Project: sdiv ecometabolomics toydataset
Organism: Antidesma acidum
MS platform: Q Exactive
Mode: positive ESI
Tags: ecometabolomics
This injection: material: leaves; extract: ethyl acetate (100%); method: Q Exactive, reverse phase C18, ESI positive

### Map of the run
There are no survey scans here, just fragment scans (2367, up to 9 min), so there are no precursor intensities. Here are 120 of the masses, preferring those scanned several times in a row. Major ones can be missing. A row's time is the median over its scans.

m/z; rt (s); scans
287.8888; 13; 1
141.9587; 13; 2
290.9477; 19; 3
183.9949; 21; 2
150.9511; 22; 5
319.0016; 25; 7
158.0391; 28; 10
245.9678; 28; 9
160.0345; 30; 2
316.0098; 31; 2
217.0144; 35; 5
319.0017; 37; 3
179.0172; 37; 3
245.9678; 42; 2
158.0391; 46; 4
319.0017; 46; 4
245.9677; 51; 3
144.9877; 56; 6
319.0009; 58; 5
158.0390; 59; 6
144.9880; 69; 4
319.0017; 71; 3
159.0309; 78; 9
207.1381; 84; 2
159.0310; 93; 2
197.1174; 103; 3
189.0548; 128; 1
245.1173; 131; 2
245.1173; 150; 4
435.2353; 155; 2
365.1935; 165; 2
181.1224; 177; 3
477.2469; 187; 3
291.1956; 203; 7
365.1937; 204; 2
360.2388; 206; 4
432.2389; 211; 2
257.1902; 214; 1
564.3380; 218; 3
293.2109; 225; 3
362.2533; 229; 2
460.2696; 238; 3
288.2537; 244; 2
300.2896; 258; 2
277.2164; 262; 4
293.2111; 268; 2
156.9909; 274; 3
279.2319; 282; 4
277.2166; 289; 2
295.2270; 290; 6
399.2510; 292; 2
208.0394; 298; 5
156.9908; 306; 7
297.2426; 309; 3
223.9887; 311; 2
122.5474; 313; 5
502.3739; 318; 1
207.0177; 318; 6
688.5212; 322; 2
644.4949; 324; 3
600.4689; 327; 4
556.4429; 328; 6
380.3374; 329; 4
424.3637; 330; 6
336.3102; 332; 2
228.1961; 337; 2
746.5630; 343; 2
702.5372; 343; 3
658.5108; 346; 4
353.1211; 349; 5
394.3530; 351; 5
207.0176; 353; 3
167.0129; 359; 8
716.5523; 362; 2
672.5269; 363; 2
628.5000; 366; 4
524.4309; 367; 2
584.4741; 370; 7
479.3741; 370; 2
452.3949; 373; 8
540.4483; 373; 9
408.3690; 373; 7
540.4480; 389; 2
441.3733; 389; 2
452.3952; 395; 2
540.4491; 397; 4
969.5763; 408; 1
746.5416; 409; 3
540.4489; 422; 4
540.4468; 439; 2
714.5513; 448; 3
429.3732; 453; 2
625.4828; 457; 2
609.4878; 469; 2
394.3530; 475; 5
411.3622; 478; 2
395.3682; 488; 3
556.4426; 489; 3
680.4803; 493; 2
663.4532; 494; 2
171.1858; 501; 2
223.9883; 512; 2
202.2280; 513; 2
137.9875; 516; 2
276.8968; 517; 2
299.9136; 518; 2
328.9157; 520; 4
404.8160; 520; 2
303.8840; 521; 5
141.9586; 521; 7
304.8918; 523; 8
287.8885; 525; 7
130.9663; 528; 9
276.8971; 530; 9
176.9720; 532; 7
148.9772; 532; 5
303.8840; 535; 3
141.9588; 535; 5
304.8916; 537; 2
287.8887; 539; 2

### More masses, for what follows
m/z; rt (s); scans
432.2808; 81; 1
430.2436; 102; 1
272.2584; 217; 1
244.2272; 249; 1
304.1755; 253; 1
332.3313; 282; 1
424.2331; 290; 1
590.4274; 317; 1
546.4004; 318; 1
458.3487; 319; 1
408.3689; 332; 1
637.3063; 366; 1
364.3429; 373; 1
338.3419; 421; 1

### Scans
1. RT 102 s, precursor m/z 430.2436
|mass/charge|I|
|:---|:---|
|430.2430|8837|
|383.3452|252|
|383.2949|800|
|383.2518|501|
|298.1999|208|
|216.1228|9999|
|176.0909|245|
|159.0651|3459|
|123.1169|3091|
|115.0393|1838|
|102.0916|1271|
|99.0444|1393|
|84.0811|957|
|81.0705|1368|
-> Likely COC(=O)CCC(=O)OCCN1C(C)(C)CC(OC(=O)CCC(=O)OC)CC1(C)C (C21H35NO8, [M+H]+). Likely class: Carboxylic acids and derivatives.
Possible structures for C21H35NO8 [M+H]+ (probability): COC(=O)CCC(=O)OCCN1C(C)(C)CC(OC(=O)CCC(=O)OC)CC1(C)C, p=76%; other, p=24%
Peaks: 81.0705: C6H9+; 84.0811: C5H10N+ tetrahydropyridinium (piperidine type); 99.0444: C5H7O2+; 102.0916: C5H12NO+; 115.0393: C5H7O3+ (piece *C(=O)CCC(=O)OC); 123.1169: C9H15+; 159.0651: C7H11O4+ (piece *CCOC(=O)CCC(=O)OC); 216.1228: C10H18NO4+; 430.2430: precursor

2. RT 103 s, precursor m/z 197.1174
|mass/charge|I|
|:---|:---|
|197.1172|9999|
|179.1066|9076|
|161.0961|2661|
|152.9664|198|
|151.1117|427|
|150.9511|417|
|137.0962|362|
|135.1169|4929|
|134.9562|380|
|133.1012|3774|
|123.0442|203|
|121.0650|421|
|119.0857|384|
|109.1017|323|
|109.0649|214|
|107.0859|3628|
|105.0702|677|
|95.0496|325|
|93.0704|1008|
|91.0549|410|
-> [M+H]+ of Loliolide (C11H16O3); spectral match. CC1(C)CC(O)CC2(C)OC(=O)C=C12 Stereochemistry is not determined. (Organoheterocyclic compounds / Benzofurans).
Peaks: 91.0549: C7H7+; 93.0704: C7H9+; 95.0496: C6H7O+; 105.0702: C8H9+; 107.0859: C8H11+; 109.0649: C7H9O+; 109.1017: C8H13+; 119.0857: C9H11+; 121.0650: C8H9O+; 123.0442: C7H7O2+; 133.1012: C10H13+; 135.1169: C10H15+; 137.0962: C9H13O+; 151.1117: C10H15O+; 161.0961: C11H13O+; 179.1066: C11H15O2+; 197.1172: precursor

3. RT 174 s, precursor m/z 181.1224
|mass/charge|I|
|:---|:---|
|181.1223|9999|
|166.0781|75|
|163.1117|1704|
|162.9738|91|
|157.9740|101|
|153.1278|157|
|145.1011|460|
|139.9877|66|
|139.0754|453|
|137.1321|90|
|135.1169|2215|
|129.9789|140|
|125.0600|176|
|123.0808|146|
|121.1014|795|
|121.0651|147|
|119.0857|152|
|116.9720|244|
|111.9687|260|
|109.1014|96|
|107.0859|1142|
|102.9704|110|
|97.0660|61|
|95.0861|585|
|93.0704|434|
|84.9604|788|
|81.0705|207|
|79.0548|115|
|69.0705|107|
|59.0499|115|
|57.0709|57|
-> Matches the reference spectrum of Dihydroactinidiolide. Formula C11H16O2, ion [M+H]+, structure O1C(=O)C=C2C(C)(C)CCCC12C.
Peaks: 57.0709: C4H9+; 59.0499: C3H7O+; 69.0705: C5H9+; 79.0548: C6H7+; 81.0705: C6H9+; 93.0704: C7H9+; 95.0861: C7H11+; 97.0660: C6H9O+; 107.0859: C8H11+; 109.1014: C8H13+; 119.0857: C9H11+; 121.0651: C8H9O+; 121.1014: C9H13+; 123.0808: C8H11O+; 125.0600: C7H9O2+; 135.1169: C10H15+; 137.1321: C10H17+; 139.0754: C8H11O2+; 145.1011: C11H13+; 153.1278: C10H17O+; 163.1117: C11H15O+; 181.1223: precursor

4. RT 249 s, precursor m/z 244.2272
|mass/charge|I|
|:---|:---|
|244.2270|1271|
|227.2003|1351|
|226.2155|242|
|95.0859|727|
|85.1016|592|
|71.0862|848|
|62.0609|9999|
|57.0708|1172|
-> [M+H]+, C14H29NO2, C(CCCCCCC)CCCC(=O)NCCO, N-lauroylethanolamine [level 2] Shorthand NAE 12:0. Chain, branch and double-bond positions are not determined. Belongs to Organic nitrogen compounds > Organonitrogen compounds.
Peaks: 57.0708: C4H9+; 62.0609: C2H8NO+; 71.0862: C5H11+; 95.0859: C7H11+; 227.2003: C14H27O2+; 244.2270: precursor

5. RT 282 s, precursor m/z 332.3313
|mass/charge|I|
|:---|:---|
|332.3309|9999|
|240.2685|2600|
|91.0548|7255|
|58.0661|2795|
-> Benzyl-dimethyl-tetradecylammonium, CCCCCCCCCCCCCC[N+](C)(C)Cc1ccccc1 or a close isomer (C23H42N, [M]+). Likely class: Benzene and substituted derivatives.
Peaks: 58.0661: C3H8N+; 91.0548: C7H7+; 240.2685: C16H34N+; 332.3309: precursor

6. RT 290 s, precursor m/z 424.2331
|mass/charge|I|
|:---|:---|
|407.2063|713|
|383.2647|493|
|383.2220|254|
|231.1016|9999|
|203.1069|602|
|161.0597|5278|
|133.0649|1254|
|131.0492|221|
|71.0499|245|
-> [M+NH4]+ of C22H30O7; best candidate, uncertain: CC(C)C(=O)OCc1ccc(C2(COC(=O)C(C)C)CO2)c(OC(=O)C(C)C)c1. Likely class: Phenol esters.
Possible structures for C22H30O7 [M+NH4]+ (probability): CC(C)C(=O)OCc1ccc(C2(COC(=O)C(C)C)CO2)c(OC(=O)C(C)C)c1, p=59%; other, p=41%
Peaks: 133.0649: C9H9O+; 161.0597: C10H9O2+; 203.1069: C13H15O2+; 231.1016: C14H15O3+; 407.2063: C22H31O7+

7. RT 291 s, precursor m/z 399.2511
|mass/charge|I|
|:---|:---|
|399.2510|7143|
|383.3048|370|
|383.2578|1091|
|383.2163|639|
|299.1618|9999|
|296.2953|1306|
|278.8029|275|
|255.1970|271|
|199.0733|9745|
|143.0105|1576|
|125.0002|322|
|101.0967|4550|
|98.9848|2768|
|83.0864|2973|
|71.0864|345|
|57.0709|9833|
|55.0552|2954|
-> Level 2: Tri(butoxyethyl)phosphate | C18H39O7P | [M+H]+ | CCCCOCCOP(=O)(OCCOCCCC)OCCOCCCC. Belongs to Organic phosphoric acids and derivatives.
Peaks: 55.0552: C4H7+; 57.0709: C4H9+; 83.0864: C6H11+; 98.9848: H4O4P+; 101.0967: C6H13O+; 125.0002: C2H6O4P+; 143.0105: C2H8O5P+; 199.0733: C6H16O5P+; 299.1618: C12H28O6P+; 399.2510: precursor

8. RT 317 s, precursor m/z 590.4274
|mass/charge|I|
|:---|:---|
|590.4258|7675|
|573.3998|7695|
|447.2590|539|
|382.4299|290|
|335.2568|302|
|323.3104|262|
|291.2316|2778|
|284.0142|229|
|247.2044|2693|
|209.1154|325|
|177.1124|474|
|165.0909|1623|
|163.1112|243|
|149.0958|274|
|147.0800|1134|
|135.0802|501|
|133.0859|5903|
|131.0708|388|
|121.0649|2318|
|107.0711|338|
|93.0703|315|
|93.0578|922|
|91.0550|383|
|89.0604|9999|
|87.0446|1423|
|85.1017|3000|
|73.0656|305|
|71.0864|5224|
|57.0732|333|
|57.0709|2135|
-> Tentatively CCCCCCCCCc1ccc(OCCOCCOCCOCCOCCOCCOCCOCCO)cc1 or a related isomer (C31H56O9, [M+NH4]+).
Possible structures for C31H56O9 [M+NH4]+ (probability): CCCCCCCCCc1ccc(OCCOCCOCCOCCOCCOCCOCCOCCO)cc1, p=42%; CCCCCCC(C)(C)c1ccc(OCCOCCOCCOCCOCCOCCOCCOCCO)cc1, p=7%; CCC(C)CCC(CC)c1ccc(OCCOCCOCCOCCOCCOCCOCCOCCO)cc1, p=3%; other, p=48%
Peaks: 57.0709: C4H9+; 71.0864: C5H11+; 85.1017: C6H13+; 87.0446: C4H7O2+; 121.0649: C8H9O+; 135.0802: C9H11O+; 147.0800: C10H11O+; 165.0909: C10H13O2+; 291.2316: C19H31O2+; 447.2590: C22H39O9+; 573.3998: C31H57O9+; 590.4258: precursor

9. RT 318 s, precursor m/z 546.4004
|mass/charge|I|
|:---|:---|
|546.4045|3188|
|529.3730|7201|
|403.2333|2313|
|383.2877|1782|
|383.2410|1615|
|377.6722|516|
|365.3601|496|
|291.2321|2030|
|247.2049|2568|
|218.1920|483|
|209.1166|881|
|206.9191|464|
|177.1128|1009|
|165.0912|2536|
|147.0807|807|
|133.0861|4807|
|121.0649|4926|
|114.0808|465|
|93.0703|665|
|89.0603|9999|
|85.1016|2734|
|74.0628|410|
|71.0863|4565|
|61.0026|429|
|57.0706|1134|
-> [M+NH4]+ of C29H52O8; best candidate, uncertain: CCCCCCCCCc1ccc(OCCOCCOCCOCCOCCOCCOCCO)cc1. Likely class: Phenol ethers.
Possible structures for C29H52O8 [M+NH4]+ (probability): CCCCCCCCCc1ccc(OCCOCCOCCOCCOCCOCCOCCO)cc1, p=55%; CCCCCCC(C)(C)c1ccc(OCCOCCOCCOCCOCCOCCOCCO)cc1, p=9%; CCC(C)CCC(CC)c1ccc(OCCOCCOCCOCCOCCOCCOCCO)cc1, p=4%; other, p=32%
Peaks: 57.0706: C4H9+; 71.0863: C5H11+; 85.1016: C6H13+; 93.0703: C7H9+; 121.0649: C8H9O+; 147.0807: C10H11O+; 165.0912: C10H13O2+; 218.1920: C15H24N+; 291.2321: C19H31O2+; 403.2333: C20H35O8+; 529.3730: C29H53O8+; 546.4045: precursor

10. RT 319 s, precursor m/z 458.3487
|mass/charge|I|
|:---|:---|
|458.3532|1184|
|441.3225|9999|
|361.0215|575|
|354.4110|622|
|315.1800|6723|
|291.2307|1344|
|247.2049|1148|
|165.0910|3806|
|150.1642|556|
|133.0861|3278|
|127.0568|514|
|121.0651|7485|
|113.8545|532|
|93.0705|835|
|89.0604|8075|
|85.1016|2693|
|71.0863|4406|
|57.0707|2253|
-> Tentatively CCCCCCC(C)(C)c1ccc(OCCOCCOCCOCCOCCO)cc1 or a related isomer (C25H44O6, [M+NH4]+). Likely class: Benzene and substituted derivatives.
Possible structures for C25H44O6 [M+NH4]+ (probability): CCCCCCC(C)(C)c1ccc(OCCOCCOCCOCCOCCO)cc1, p=40%; CCCCCCCCCc1ccc(OCCOCCOCCOCCOCCO)cc1, p=12%; CCC(C)CCC(CC)c1ccc(OCCOCCOCCOCCOCCO)cc1, p=3%; other, p=45%
Peaks: 57.0707: C4H9+; 71.0863: C5H11+; 85.1016: C6H13+; 93.0705: C7H9+; 121.0651: C8H9O+; 165.0910: C10H13O2+; 315.1800: C16H27O6+; 441.3225: C25H45O6+; 458.3532: precursor

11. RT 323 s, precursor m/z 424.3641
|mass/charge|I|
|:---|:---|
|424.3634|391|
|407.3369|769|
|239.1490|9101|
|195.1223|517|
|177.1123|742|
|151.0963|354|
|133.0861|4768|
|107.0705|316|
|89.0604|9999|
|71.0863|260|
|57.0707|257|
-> [M+NH4]+ of C22H46O6; probably Laureth-5, CCCCCCCCCCCCOCCOCCOCCOCCOCCO or a near isomer.
Possible structures for C22H46O6 [M+NH4]+ (probability): Laureth-5, CCCCCCCCCCCCOCCOCCOCCOCCOCCO, p=24%; CCCCCCCCCCC(C)OCCOCCOCCOCCOCCO, p=17%; CCCCCCCCCC(CC)OCCOCCOCCOCCOCCO, p=9%; CCCCCCCC(CCCC)OCCOCCOCCOCCOCCO, p=4%; other, p=46%
Peaks: 239.1490: C10H23O6+; 407.3369: C22H47O6+; 424.3634: precursor

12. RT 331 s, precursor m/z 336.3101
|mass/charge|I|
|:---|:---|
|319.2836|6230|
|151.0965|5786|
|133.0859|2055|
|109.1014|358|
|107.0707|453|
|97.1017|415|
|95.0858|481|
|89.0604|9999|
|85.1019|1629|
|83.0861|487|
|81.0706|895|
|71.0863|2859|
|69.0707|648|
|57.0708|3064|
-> [M+NH4]+ of C18H38O4; probably Triethylene Glycol Monododecyl Ether, CCCCCCCCCCCCOCCOCCOCCO or a near isomer. Likely class: Organooxygen compounds.
Peaks: 57.0708: C4H9+; 69.0707: C5H9+; 71.0863: C5H11+; 81.0706: C6H9+; 83.0861: C6H11+; 85.1019: C6H13+; 95.0858: C7H11+; 97.1017: C7H13+; 107.0707: C4H11O3+; 151.0965: C6H15O4+

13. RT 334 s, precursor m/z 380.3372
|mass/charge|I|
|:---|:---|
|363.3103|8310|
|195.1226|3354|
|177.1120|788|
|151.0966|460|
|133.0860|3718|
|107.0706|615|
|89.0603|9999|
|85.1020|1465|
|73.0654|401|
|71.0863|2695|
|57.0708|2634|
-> [M+NH4]+ of C20H42O5; probably 3,6,9,12-Tetraoxatetracosan-1-ol, CCCCCCCCCCCCOCCOCCOCCOCCO or a near isomer. Likely class: Organooxygen compounds.
Peaks: 57.0708: C4H9+; 71.0863: C5H11+; 73.0654: C4H9O+; 85.1020: C6H13+; 107.0706: C4H11O3+; 151.0966: C6H15O4+; 195.1226: C8H19O5+; 363.3103: C20H43O5+

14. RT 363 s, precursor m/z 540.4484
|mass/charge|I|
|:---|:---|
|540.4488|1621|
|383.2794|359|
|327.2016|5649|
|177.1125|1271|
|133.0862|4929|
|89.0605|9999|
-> Tentatively CCCCCCCCCCCCCCOCCOCCOCCOCCOCCOCCOCCO or a related isomer (C28H58O8, [M+NH4]+). Likely class: Organooxygen compounds.
Peaks: 327.2016: C14H31O8+; 540.4488: precursor

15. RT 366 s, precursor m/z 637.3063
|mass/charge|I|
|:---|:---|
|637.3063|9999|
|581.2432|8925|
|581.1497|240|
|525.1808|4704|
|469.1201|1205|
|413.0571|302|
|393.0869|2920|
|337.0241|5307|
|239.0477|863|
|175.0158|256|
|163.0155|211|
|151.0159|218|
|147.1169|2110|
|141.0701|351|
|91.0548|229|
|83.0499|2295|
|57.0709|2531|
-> [M+H]+ of C33H50O8P2; best candidate, uncertain: CC(C)(C)c1ccc(OP2(=O)OCC3(CO2)COP(=O)(Oc2ccc(C(C)(C)C)cc2C(C)(C)C)OC3)c(C(C)(C)C)c1. Likely class: Organic phosphoric acids and derivatives.
Possible structures for C33H50O8P2 [M+H]+ (probability): CC(C)(C)c1ccc(OP2(=O)OCC3(CO2)COP(=O)(Oc2ccc(C(C)(C)C)cc2C(C)(C)C)OC3)c(C(C)(C)C)c1, p=65%; other, p=35%
Peaks: 57.0709: C4H9+; 83.0499: C5H7O+; 147.1169: C11H15+; 239.0477: C11H12O4P+; 337.0241: C11H15O8P2+; 393.0869: C15H23O8P2+; 469.1201: C21H27O8P2+; 525.1808: C25H35O8P2+; 581.2432: C29H43O8P2+; 637.3063: precursor

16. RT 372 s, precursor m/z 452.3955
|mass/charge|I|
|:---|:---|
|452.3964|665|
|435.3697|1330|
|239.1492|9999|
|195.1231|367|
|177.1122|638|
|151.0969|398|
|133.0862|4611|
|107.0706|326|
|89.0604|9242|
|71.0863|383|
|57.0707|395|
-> [M+NH4]+ of C24H50O6; probably CCCCCCCCCCCCCCOCCOCCOCCOCCOCCO or a near isomer. Likely class: Organooxygen compounds.
Peaks: 239.1492: C10H23O6+; 435.3697: C24H51O6+; 452.3964: precursor

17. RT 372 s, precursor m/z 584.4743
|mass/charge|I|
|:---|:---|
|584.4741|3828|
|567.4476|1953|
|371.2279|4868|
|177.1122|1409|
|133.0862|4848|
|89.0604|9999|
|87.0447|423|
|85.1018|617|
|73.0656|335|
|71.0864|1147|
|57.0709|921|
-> [M+NH4]+ of C30H62O9; probably CCCCCCCCCCCCCCOCCOCCOCCOCCOCCOCCOCCOCCO or a near isomer. Likely class: Organooxygen compounds.
Peaks: 57.0709: C4H9+; 71.0864: C5H11+; 85.1018: C6H13+; 87.0447: C4H7O2+; 89.0604: C4H9O2+; 133.0862: C6H13O3+; 177.1122: C8H17O4+; 371.2279: C16H35O9+; 567.4476: C30H63O9+; 584.4741: precursor

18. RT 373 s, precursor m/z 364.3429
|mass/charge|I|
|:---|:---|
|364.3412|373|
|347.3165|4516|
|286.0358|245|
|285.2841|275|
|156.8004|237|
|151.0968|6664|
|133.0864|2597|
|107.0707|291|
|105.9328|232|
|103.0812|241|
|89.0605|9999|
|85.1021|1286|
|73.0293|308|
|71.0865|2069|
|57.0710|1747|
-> Tentatively 2-[2-(2-tetradecoxyethoxy)ethoxy]ethanol, CCCCCCCCCCCCCCOCCOCCOCCO or a related isomer (C20H42O4, [M+NH4]+). Likely class: Organooxygen compounds.
Peaks: 57.0710: C4H9+; 71.0865: C5H11+; 85.1021: C6H13+; 151.0968: C6H15O4+; 347.3165: C20H43O4+; 364.3412: precursor

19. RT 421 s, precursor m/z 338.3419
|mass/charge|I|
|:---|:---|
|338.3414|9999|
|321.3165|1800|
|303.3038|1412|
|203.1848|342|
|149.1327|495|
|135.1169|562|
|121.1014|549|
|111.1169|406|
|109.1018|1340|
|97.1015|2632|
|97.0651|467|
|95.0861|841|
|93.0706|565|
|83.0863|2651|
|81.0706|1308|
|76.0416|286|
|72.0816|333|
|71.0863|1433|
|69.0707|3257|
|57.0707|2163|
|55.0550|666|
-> Lipid FA 22:1 amide (C22H43NO, [M+H]+), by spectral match. (fatty acid amide).
Peaks: 55.0550: C4H7+; 57.0707: C4H9+; 69.0707: C5H9+; 71.0863: C5H11+; 81.0706: C6H9+; 83.0863: C6H11+; 93.0706: C7H9+; 95.0861: C7H11+; 97.1015: C7H13+; 109.1018: C8H13+; 111.1169: C8H15+; 121.1014: C9H13+; 135.1169: C10H15+; 149.1327: C11H17+; 321.3165: C22H41O+; 338.3414: precursor

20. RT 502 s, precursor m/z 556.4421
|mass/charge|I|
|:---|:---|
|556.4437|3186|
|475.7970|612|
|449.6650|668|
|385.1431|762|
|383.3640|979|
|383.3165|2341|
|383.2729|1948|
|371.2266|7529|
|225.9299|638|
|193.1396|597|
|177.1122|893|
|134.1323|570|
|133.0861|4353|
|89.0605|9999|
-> Tentatively Octaethylene glycol monododecyl ether, CCCCCCCCCCCCOCCOCCOCCOCCOCCOCCOCCOCCO or a related isomer (C28H58O9, [M+NH4]+). Likely class: Organooxygen compounds. This scan alone may not settle the call.
Peaks: 89.0605: C4H9O2+; 133.0861: C6H13O3+; 177.1122: C8H17O4+; 556.4437: precursor

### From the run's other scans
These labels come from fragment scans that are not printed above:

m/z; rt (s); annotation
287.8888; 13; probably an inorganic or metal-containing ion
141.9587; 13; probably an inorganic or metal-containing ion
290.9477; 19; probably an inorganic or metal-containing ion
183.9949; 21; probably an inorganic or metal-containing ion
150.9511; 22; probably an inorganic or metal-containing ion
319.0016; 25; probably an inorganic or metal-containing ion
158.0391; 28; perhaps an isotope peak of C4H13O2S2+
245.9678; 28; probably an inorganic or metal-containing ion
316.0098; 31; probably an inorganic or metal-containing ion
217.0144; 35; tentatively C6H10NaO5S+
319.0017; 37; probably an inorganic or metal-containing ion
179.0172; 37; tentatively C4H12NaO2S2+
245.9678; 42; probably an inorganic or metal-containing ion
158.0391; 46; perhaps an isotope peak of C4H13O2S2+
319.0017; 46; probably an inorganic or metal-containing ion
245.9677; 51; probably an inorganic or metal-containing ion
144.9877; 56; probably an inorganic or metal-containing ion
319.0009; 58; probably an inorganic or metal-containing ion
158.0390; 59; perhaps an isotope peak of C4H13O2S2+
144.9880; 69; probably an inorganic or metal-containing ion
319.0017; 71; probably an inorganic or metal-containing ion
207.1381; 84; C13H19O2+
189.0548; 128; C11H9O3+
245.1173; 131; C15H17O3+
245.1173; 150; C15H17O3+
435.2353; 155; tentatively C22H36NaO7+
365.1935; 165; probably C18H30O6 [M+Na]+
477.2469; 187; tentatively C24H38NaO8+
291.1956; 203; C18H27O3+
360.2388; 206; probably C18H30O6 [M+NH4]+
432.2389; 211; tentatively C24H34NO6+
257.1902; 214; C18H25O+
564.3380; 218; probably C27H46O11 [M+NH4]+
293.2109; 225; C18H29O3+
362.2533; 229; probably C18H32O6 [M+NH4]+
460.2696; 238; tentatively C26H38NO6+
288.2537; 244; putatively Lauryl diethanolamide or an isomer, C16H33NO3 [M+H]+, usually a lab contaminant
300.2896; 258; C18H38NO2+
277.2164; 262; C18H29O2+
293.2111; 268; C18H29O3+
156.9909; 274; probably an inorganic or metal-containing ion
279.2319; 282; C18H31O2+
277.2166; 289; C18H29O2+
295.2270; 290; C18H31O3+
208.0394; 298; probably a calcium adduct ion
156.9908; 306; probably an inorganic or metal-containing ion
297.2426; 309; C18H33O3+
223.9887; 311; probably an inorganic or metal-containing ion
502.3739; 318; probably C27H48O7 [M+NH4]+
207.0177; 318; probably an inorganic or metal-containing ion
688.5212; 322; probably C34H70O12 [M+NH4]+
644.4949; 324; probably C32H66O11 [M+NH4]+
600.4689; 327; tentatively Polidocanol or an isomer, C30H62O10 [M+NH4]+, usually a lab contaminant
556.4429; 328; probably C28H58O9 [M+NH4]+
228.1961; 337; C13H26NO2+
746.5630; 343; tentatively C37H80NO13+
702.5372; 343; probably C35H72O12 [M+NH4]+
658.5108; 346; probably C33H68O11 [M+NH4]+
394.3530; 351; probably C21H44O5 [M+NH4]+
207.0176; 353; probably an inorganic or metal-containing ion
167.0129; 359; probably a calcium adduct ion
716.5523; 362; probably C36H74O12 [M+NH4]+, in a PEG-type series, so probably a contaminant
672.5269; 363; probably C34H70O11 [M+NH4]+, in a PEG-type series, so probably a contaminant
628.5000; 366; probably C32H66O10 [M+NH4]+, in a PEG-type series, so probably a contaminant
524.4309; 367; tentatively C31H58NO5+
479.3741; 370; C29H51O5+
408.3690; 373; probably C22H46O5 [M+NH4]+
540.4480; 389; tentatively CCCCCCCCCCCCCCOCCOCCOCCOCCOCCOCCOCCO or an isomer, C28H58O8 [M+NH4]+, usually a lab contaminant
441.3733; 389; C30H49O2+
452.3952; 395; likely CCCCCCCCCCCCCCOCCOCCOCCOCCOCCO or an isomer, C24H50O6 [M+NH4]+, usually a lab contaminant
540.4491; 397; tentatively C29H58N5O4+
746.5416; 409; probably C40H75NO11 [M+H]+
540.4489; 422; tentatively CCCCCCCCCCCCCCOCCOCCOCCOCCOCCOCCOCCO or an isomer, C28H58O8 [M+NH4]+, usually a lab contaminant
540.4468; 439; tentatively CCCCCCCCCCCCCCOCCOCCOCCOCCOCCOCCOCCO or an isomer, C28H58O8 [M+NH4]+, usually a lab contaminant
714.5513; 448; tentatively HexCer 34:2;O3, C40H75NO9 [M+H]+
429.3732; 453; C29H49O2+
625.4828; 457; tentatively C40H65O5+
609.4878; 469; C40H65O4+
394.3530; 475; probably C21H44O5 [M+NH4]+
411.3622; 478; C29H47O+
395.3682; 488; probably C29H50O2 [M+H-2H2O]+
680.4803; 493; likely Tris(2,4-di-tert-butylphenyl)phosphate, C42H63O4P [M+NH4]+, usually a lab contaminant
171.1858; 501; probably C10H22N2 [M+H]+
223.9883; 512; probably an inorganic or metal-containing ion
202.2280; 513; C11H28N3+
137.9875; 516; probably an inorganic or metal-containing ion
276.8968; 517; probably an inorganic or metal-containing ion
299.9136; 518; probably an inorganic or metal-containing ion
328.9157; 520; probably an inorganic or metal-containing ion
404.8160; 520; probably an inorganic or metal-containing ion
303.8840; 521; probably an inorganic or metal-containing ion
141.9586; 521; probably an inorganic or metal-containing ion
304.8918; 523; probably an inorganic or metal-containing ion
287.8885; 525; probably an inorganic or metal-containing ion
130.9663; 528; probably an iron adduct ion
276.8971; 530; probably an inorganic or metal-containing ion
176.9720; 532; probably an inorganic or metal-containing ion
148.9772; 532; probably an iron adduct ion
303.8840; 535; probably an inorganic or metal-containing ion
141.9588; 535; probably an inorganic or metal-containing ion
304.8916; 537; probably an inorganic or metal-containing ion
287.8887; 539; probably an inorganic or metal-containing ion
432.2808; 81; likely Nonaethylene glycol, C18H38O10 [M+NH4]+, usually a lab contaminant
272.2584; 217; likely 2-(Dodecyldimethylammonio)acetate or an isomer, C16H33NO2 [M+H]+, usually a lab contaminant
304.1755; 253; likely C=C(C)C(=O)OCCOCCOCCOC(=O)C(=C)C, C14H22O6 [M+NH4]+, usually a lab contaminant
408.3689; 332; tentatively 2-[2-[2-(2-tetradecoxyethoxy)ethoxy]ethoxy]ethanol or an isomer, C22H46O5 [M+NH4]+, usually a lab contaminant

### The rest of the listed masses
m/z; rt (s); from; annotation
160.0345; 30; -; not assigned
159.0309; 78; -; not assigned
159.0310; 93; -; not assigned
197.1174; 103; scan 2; putatively Loliolide, C11H16O3 [M+H]+
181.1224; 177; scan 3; putatively Dihydroactinidiolide, C11H16O2 [M+H]+
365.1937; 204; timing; probably [M+Na]+ of the molecule that gives 360.2388 (C18H30O6)
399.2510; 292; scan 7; putatively Tri(butoxyethyl)phosphate, C18H39O7P [M+H]+, usually a lab contaminant
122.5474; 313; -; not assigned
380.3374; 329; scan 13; likely 3,6,9,12-Tetraoxatetracosan-1-ol or an isomer, C20H42O5 [M+NH4]+, usually a lab contaminant
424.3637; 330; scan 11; likely Laureth-5 or an isomer, C22H46O6 [M+NH4]+, usually a lab contaminant
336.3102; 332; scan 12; likely Triethylene Glycol Monododecyl Ether or an isomer, C18H38O4 [M+NH4]+, usually a lab contaminant
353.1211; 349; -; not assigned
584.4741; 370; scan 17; likely CCCCCCCCCCCCCCOCCOCCOCCOCCOCCOCCOCCOCCO or an isomer, C30H62O9 [M+NH4]+, usually a lab contaminant
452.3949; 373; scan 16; likely CCCCCCCCCCCCCCOCCOCCOCCOCCOCCO or an isomer, C24H50O6 [M+NH4]+, usually a lab contaminant
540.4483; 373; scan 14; tentatively CCCCCCCCCCCCCCOCCOCCOCCOCCOCCOCCOCCO or an isomer, C28H58O8 [M+NH4]+, usually a lab contaminant
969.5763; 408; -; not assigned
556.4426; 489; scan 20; tentatively Octaethylene glycol monododecyl ether or an isomer, C28H58O9 [M+NH4]+, usually a lab contaminant
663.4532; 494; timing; probably [M+H]+ of the molecule that gives 680.4803 (likely Tris(2,4-di-tert-butylphenyl)phosphate), usually a lab contaminant
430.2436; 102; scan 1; likely COC(=O)CCC(=O)OCCN1C(C)(C)CC(OC(=O)CCC(=O)OC)CC1(C)C, C21H35NO8 [M+H]+, usually a lab contaminant
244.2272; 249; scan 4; putatively N-lauroylethanolamine or an isomer, C14H29NO2 [M+H]+
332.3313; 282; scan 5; Benzyl-dimethyl-tetradecylammonium or an isomer, C23H42N [M]+, usually a lab contaminant
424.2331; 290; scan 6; tentatively CC(C)C(=O)OCc1ccc(C2(COC(=O)C(C)C)CO2)c(OC(=O)C(C)C)c1, C22H30O7 [M+NH4]+
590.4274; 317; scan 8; tentatively CCCCCCCCCc1ccc(OCCOCCOCCOCCOCCOCCOCCOCCO)cc1 or an isomer, C31H56O9 [M+NH4]+, usually a lab contaminant
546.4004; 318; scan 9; tentatively CCCCCCCCCc1ccc(OCCOCCOCCOCCOCCOCCOCCO)cc1, C29H52O8 [M+NH4]+, usually a lab contaminant
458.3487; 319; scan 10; tentatively CCCCCCC(C)(C)c1ccc(OCCOCCOCCOCCOCCO)cc1 or an isomer, C25H44O6 [M+NH4]+, usually a lab contaminant
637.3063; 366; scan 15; tentatively CC(C)(C)c1ccc(OP2(=O)OCC3(CO2)COP(=O)(Oc2ccc(C(C)(C)C)cc2C(C)(C)C)OC3)c(C(C)(C)C)c1, C33H50O8P2 [M+H]+, usually a lab contaminant
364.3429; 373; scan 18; tentatively 2-[2-(2-tetradecoxyethoxy)ethoxy]ethanol or an isomer, C20H42O4 [M+NH4]+, usually a lab contaminant
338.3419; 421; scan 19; putatively FA 22:1 amide, C22H43NO [M+H]+, usually a lab contaminant

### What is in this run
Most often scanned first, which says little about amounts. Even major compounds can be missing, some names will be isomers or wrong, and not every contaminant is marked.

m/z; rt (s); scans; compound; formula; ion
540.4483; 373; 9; tentatively CCCCCCCCCCCCCCOCCOCCOCCOCCOCCOCCOCCO or an isomer, usually a lab contaminant; C28H58O8; [M+NH4]+
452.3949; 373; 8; likely CCCCCCCCCCCCCCOCCOCCOCCOCCOCCO or an isomer, usually a lab contaminant; C24H50O6; [M+NH4]+
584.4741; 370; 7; likely CCCCCCCCCCCCCCOCCOCCOCCOCCOCCOCCOCCOCCO or an isomer, usually a lab contaminant; C30H62O9; [M+NH4]+
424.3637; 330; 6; likely Laureth-5 or an isomer, usually a lab contaminant; C22H46O6; [M+NH4]+
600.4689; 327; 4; tentatively Polidocanol or an isomer, usually a lab contaminant; C30H62O10; [M+NH4]+
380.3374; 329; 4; likely 3,6,9,12-Tetraoxatetracosan-1-ol or an isomer, usually a lab contaminant; C20H42O5; [M+NH4]+
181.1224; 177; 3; putatively Dihydroactinidiolide; C11H16O2; [M+H]+
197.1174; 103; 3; putatively Loliolide; C11H16O3; [M+H]+
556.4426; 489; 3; tentatively Octaethylene glycol monododecyl ether or an isomer, usually a lab contaminant; C28H58O9; [M+NH4]+
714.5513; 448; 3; tentatively HexCer 34:2;O3; C40H75NO9; [M+H]+
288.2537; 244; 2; putatively Lauryl diethanolamide or an isomer, usually a lab contaminant; C16H33NO3; [M+H]+
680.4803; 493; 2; likely Tris(2,4-di-tert-butylphenyl)phosphate, usually a lab contaminant; C42H63O4P; [M+NH4]+
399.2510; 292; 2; putatively Tri(butoxyethyl)phosphate, usually a lab contaminant; C18H39O7P; [M+H]+
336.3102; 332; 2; likely Triethylene Glycol Monododecyl Ether or an isomer, usually a lab contaminant; C18H38O4; [M+NH4]+
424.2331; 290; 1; tentatively CC(C)C(=O)OCc1ccc(C2(COC(=O)C(C)C)CO2)c(OC(=O)C(C)C)c1; C22H30O7; [M+NH4]+
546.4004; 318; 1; tentatively CCCCCCCCCc1ccc(OCCOCCOCCOCCOCCOCCOCCO)cc1, usually a lab contaminant; C29H52O8; [M+NH4]+
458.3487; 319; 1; tentatively CCCCCCC(C)(C)c1ccc(OCCOCCOCCOCCOCCO)cc1 or an isomer, usually a lab contaminant; C25H44O6; [M+NH4]+
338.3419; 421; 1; putatively FA 22:1 amide, usually a lab contaminant; C22H43NO; [M+H]+
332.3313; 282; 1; Benzyl-dimethyl-tetradecylammonium or an isomer, usually a lab contaminant; C23H42N; [M]+
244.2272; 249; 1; putatively N-lauroylethanolamine or an isomer; C14H29NO2; [M+H]+
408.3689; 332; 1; tentatively 2-[2-[2-(2-tetradecoxyethoxy)ethoxy]ethoxy]ethanol or an isomer, usually a lab contaminant; C22H46O5; [M+NH4]+
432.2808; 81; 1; likely Nonaethylene glycol, usually a lab contaminant; C18H38O10; [M+NH4]+
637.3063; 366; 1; tentatively CC(C)(C)c1ccc(OP2(=O)OCC3(CO2)COP(=O)(Oc2ccc(C(C)(C)C)cc2C(C)(C)C)OC3)c(C(C)(C)C)c1, usually a lab contaminant; C33H50O8P2; [M+H]+
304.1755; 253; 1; likely C=C(C)C(=O)OCCOCCOCCOC(=O)C(=C)C, usually a lab contaminant; C14H22O6; [M+NH4]+
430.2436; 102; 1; likely COC(=O)CCC(=O)OCCN1C(C)(C)CC(OC(=O)CCC(=O)OC)CC1(C)C, usually a lab contaminant; C21H35NO8; [M+H]+
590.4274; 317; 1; tentatively CCCCCCCCCc1ccc(OCCOCCOCCOCCOCCOCCOCCOCCO)cc1 or an isomer, usually a lab contaminant; C31H56O9; [M+NH4]+
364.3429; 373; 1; tentatively 2-[2-(2-tetradecoxyethoxy)ethoxy]ethanol or an isomer, usually a lab contaminant; C20H42O4; [M+NH4]+
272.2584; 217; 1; likely 2-(Dodecyldimethylammonio)acetate or an isomer, usually a lab contaminant; C16H33NO2; [M+H]+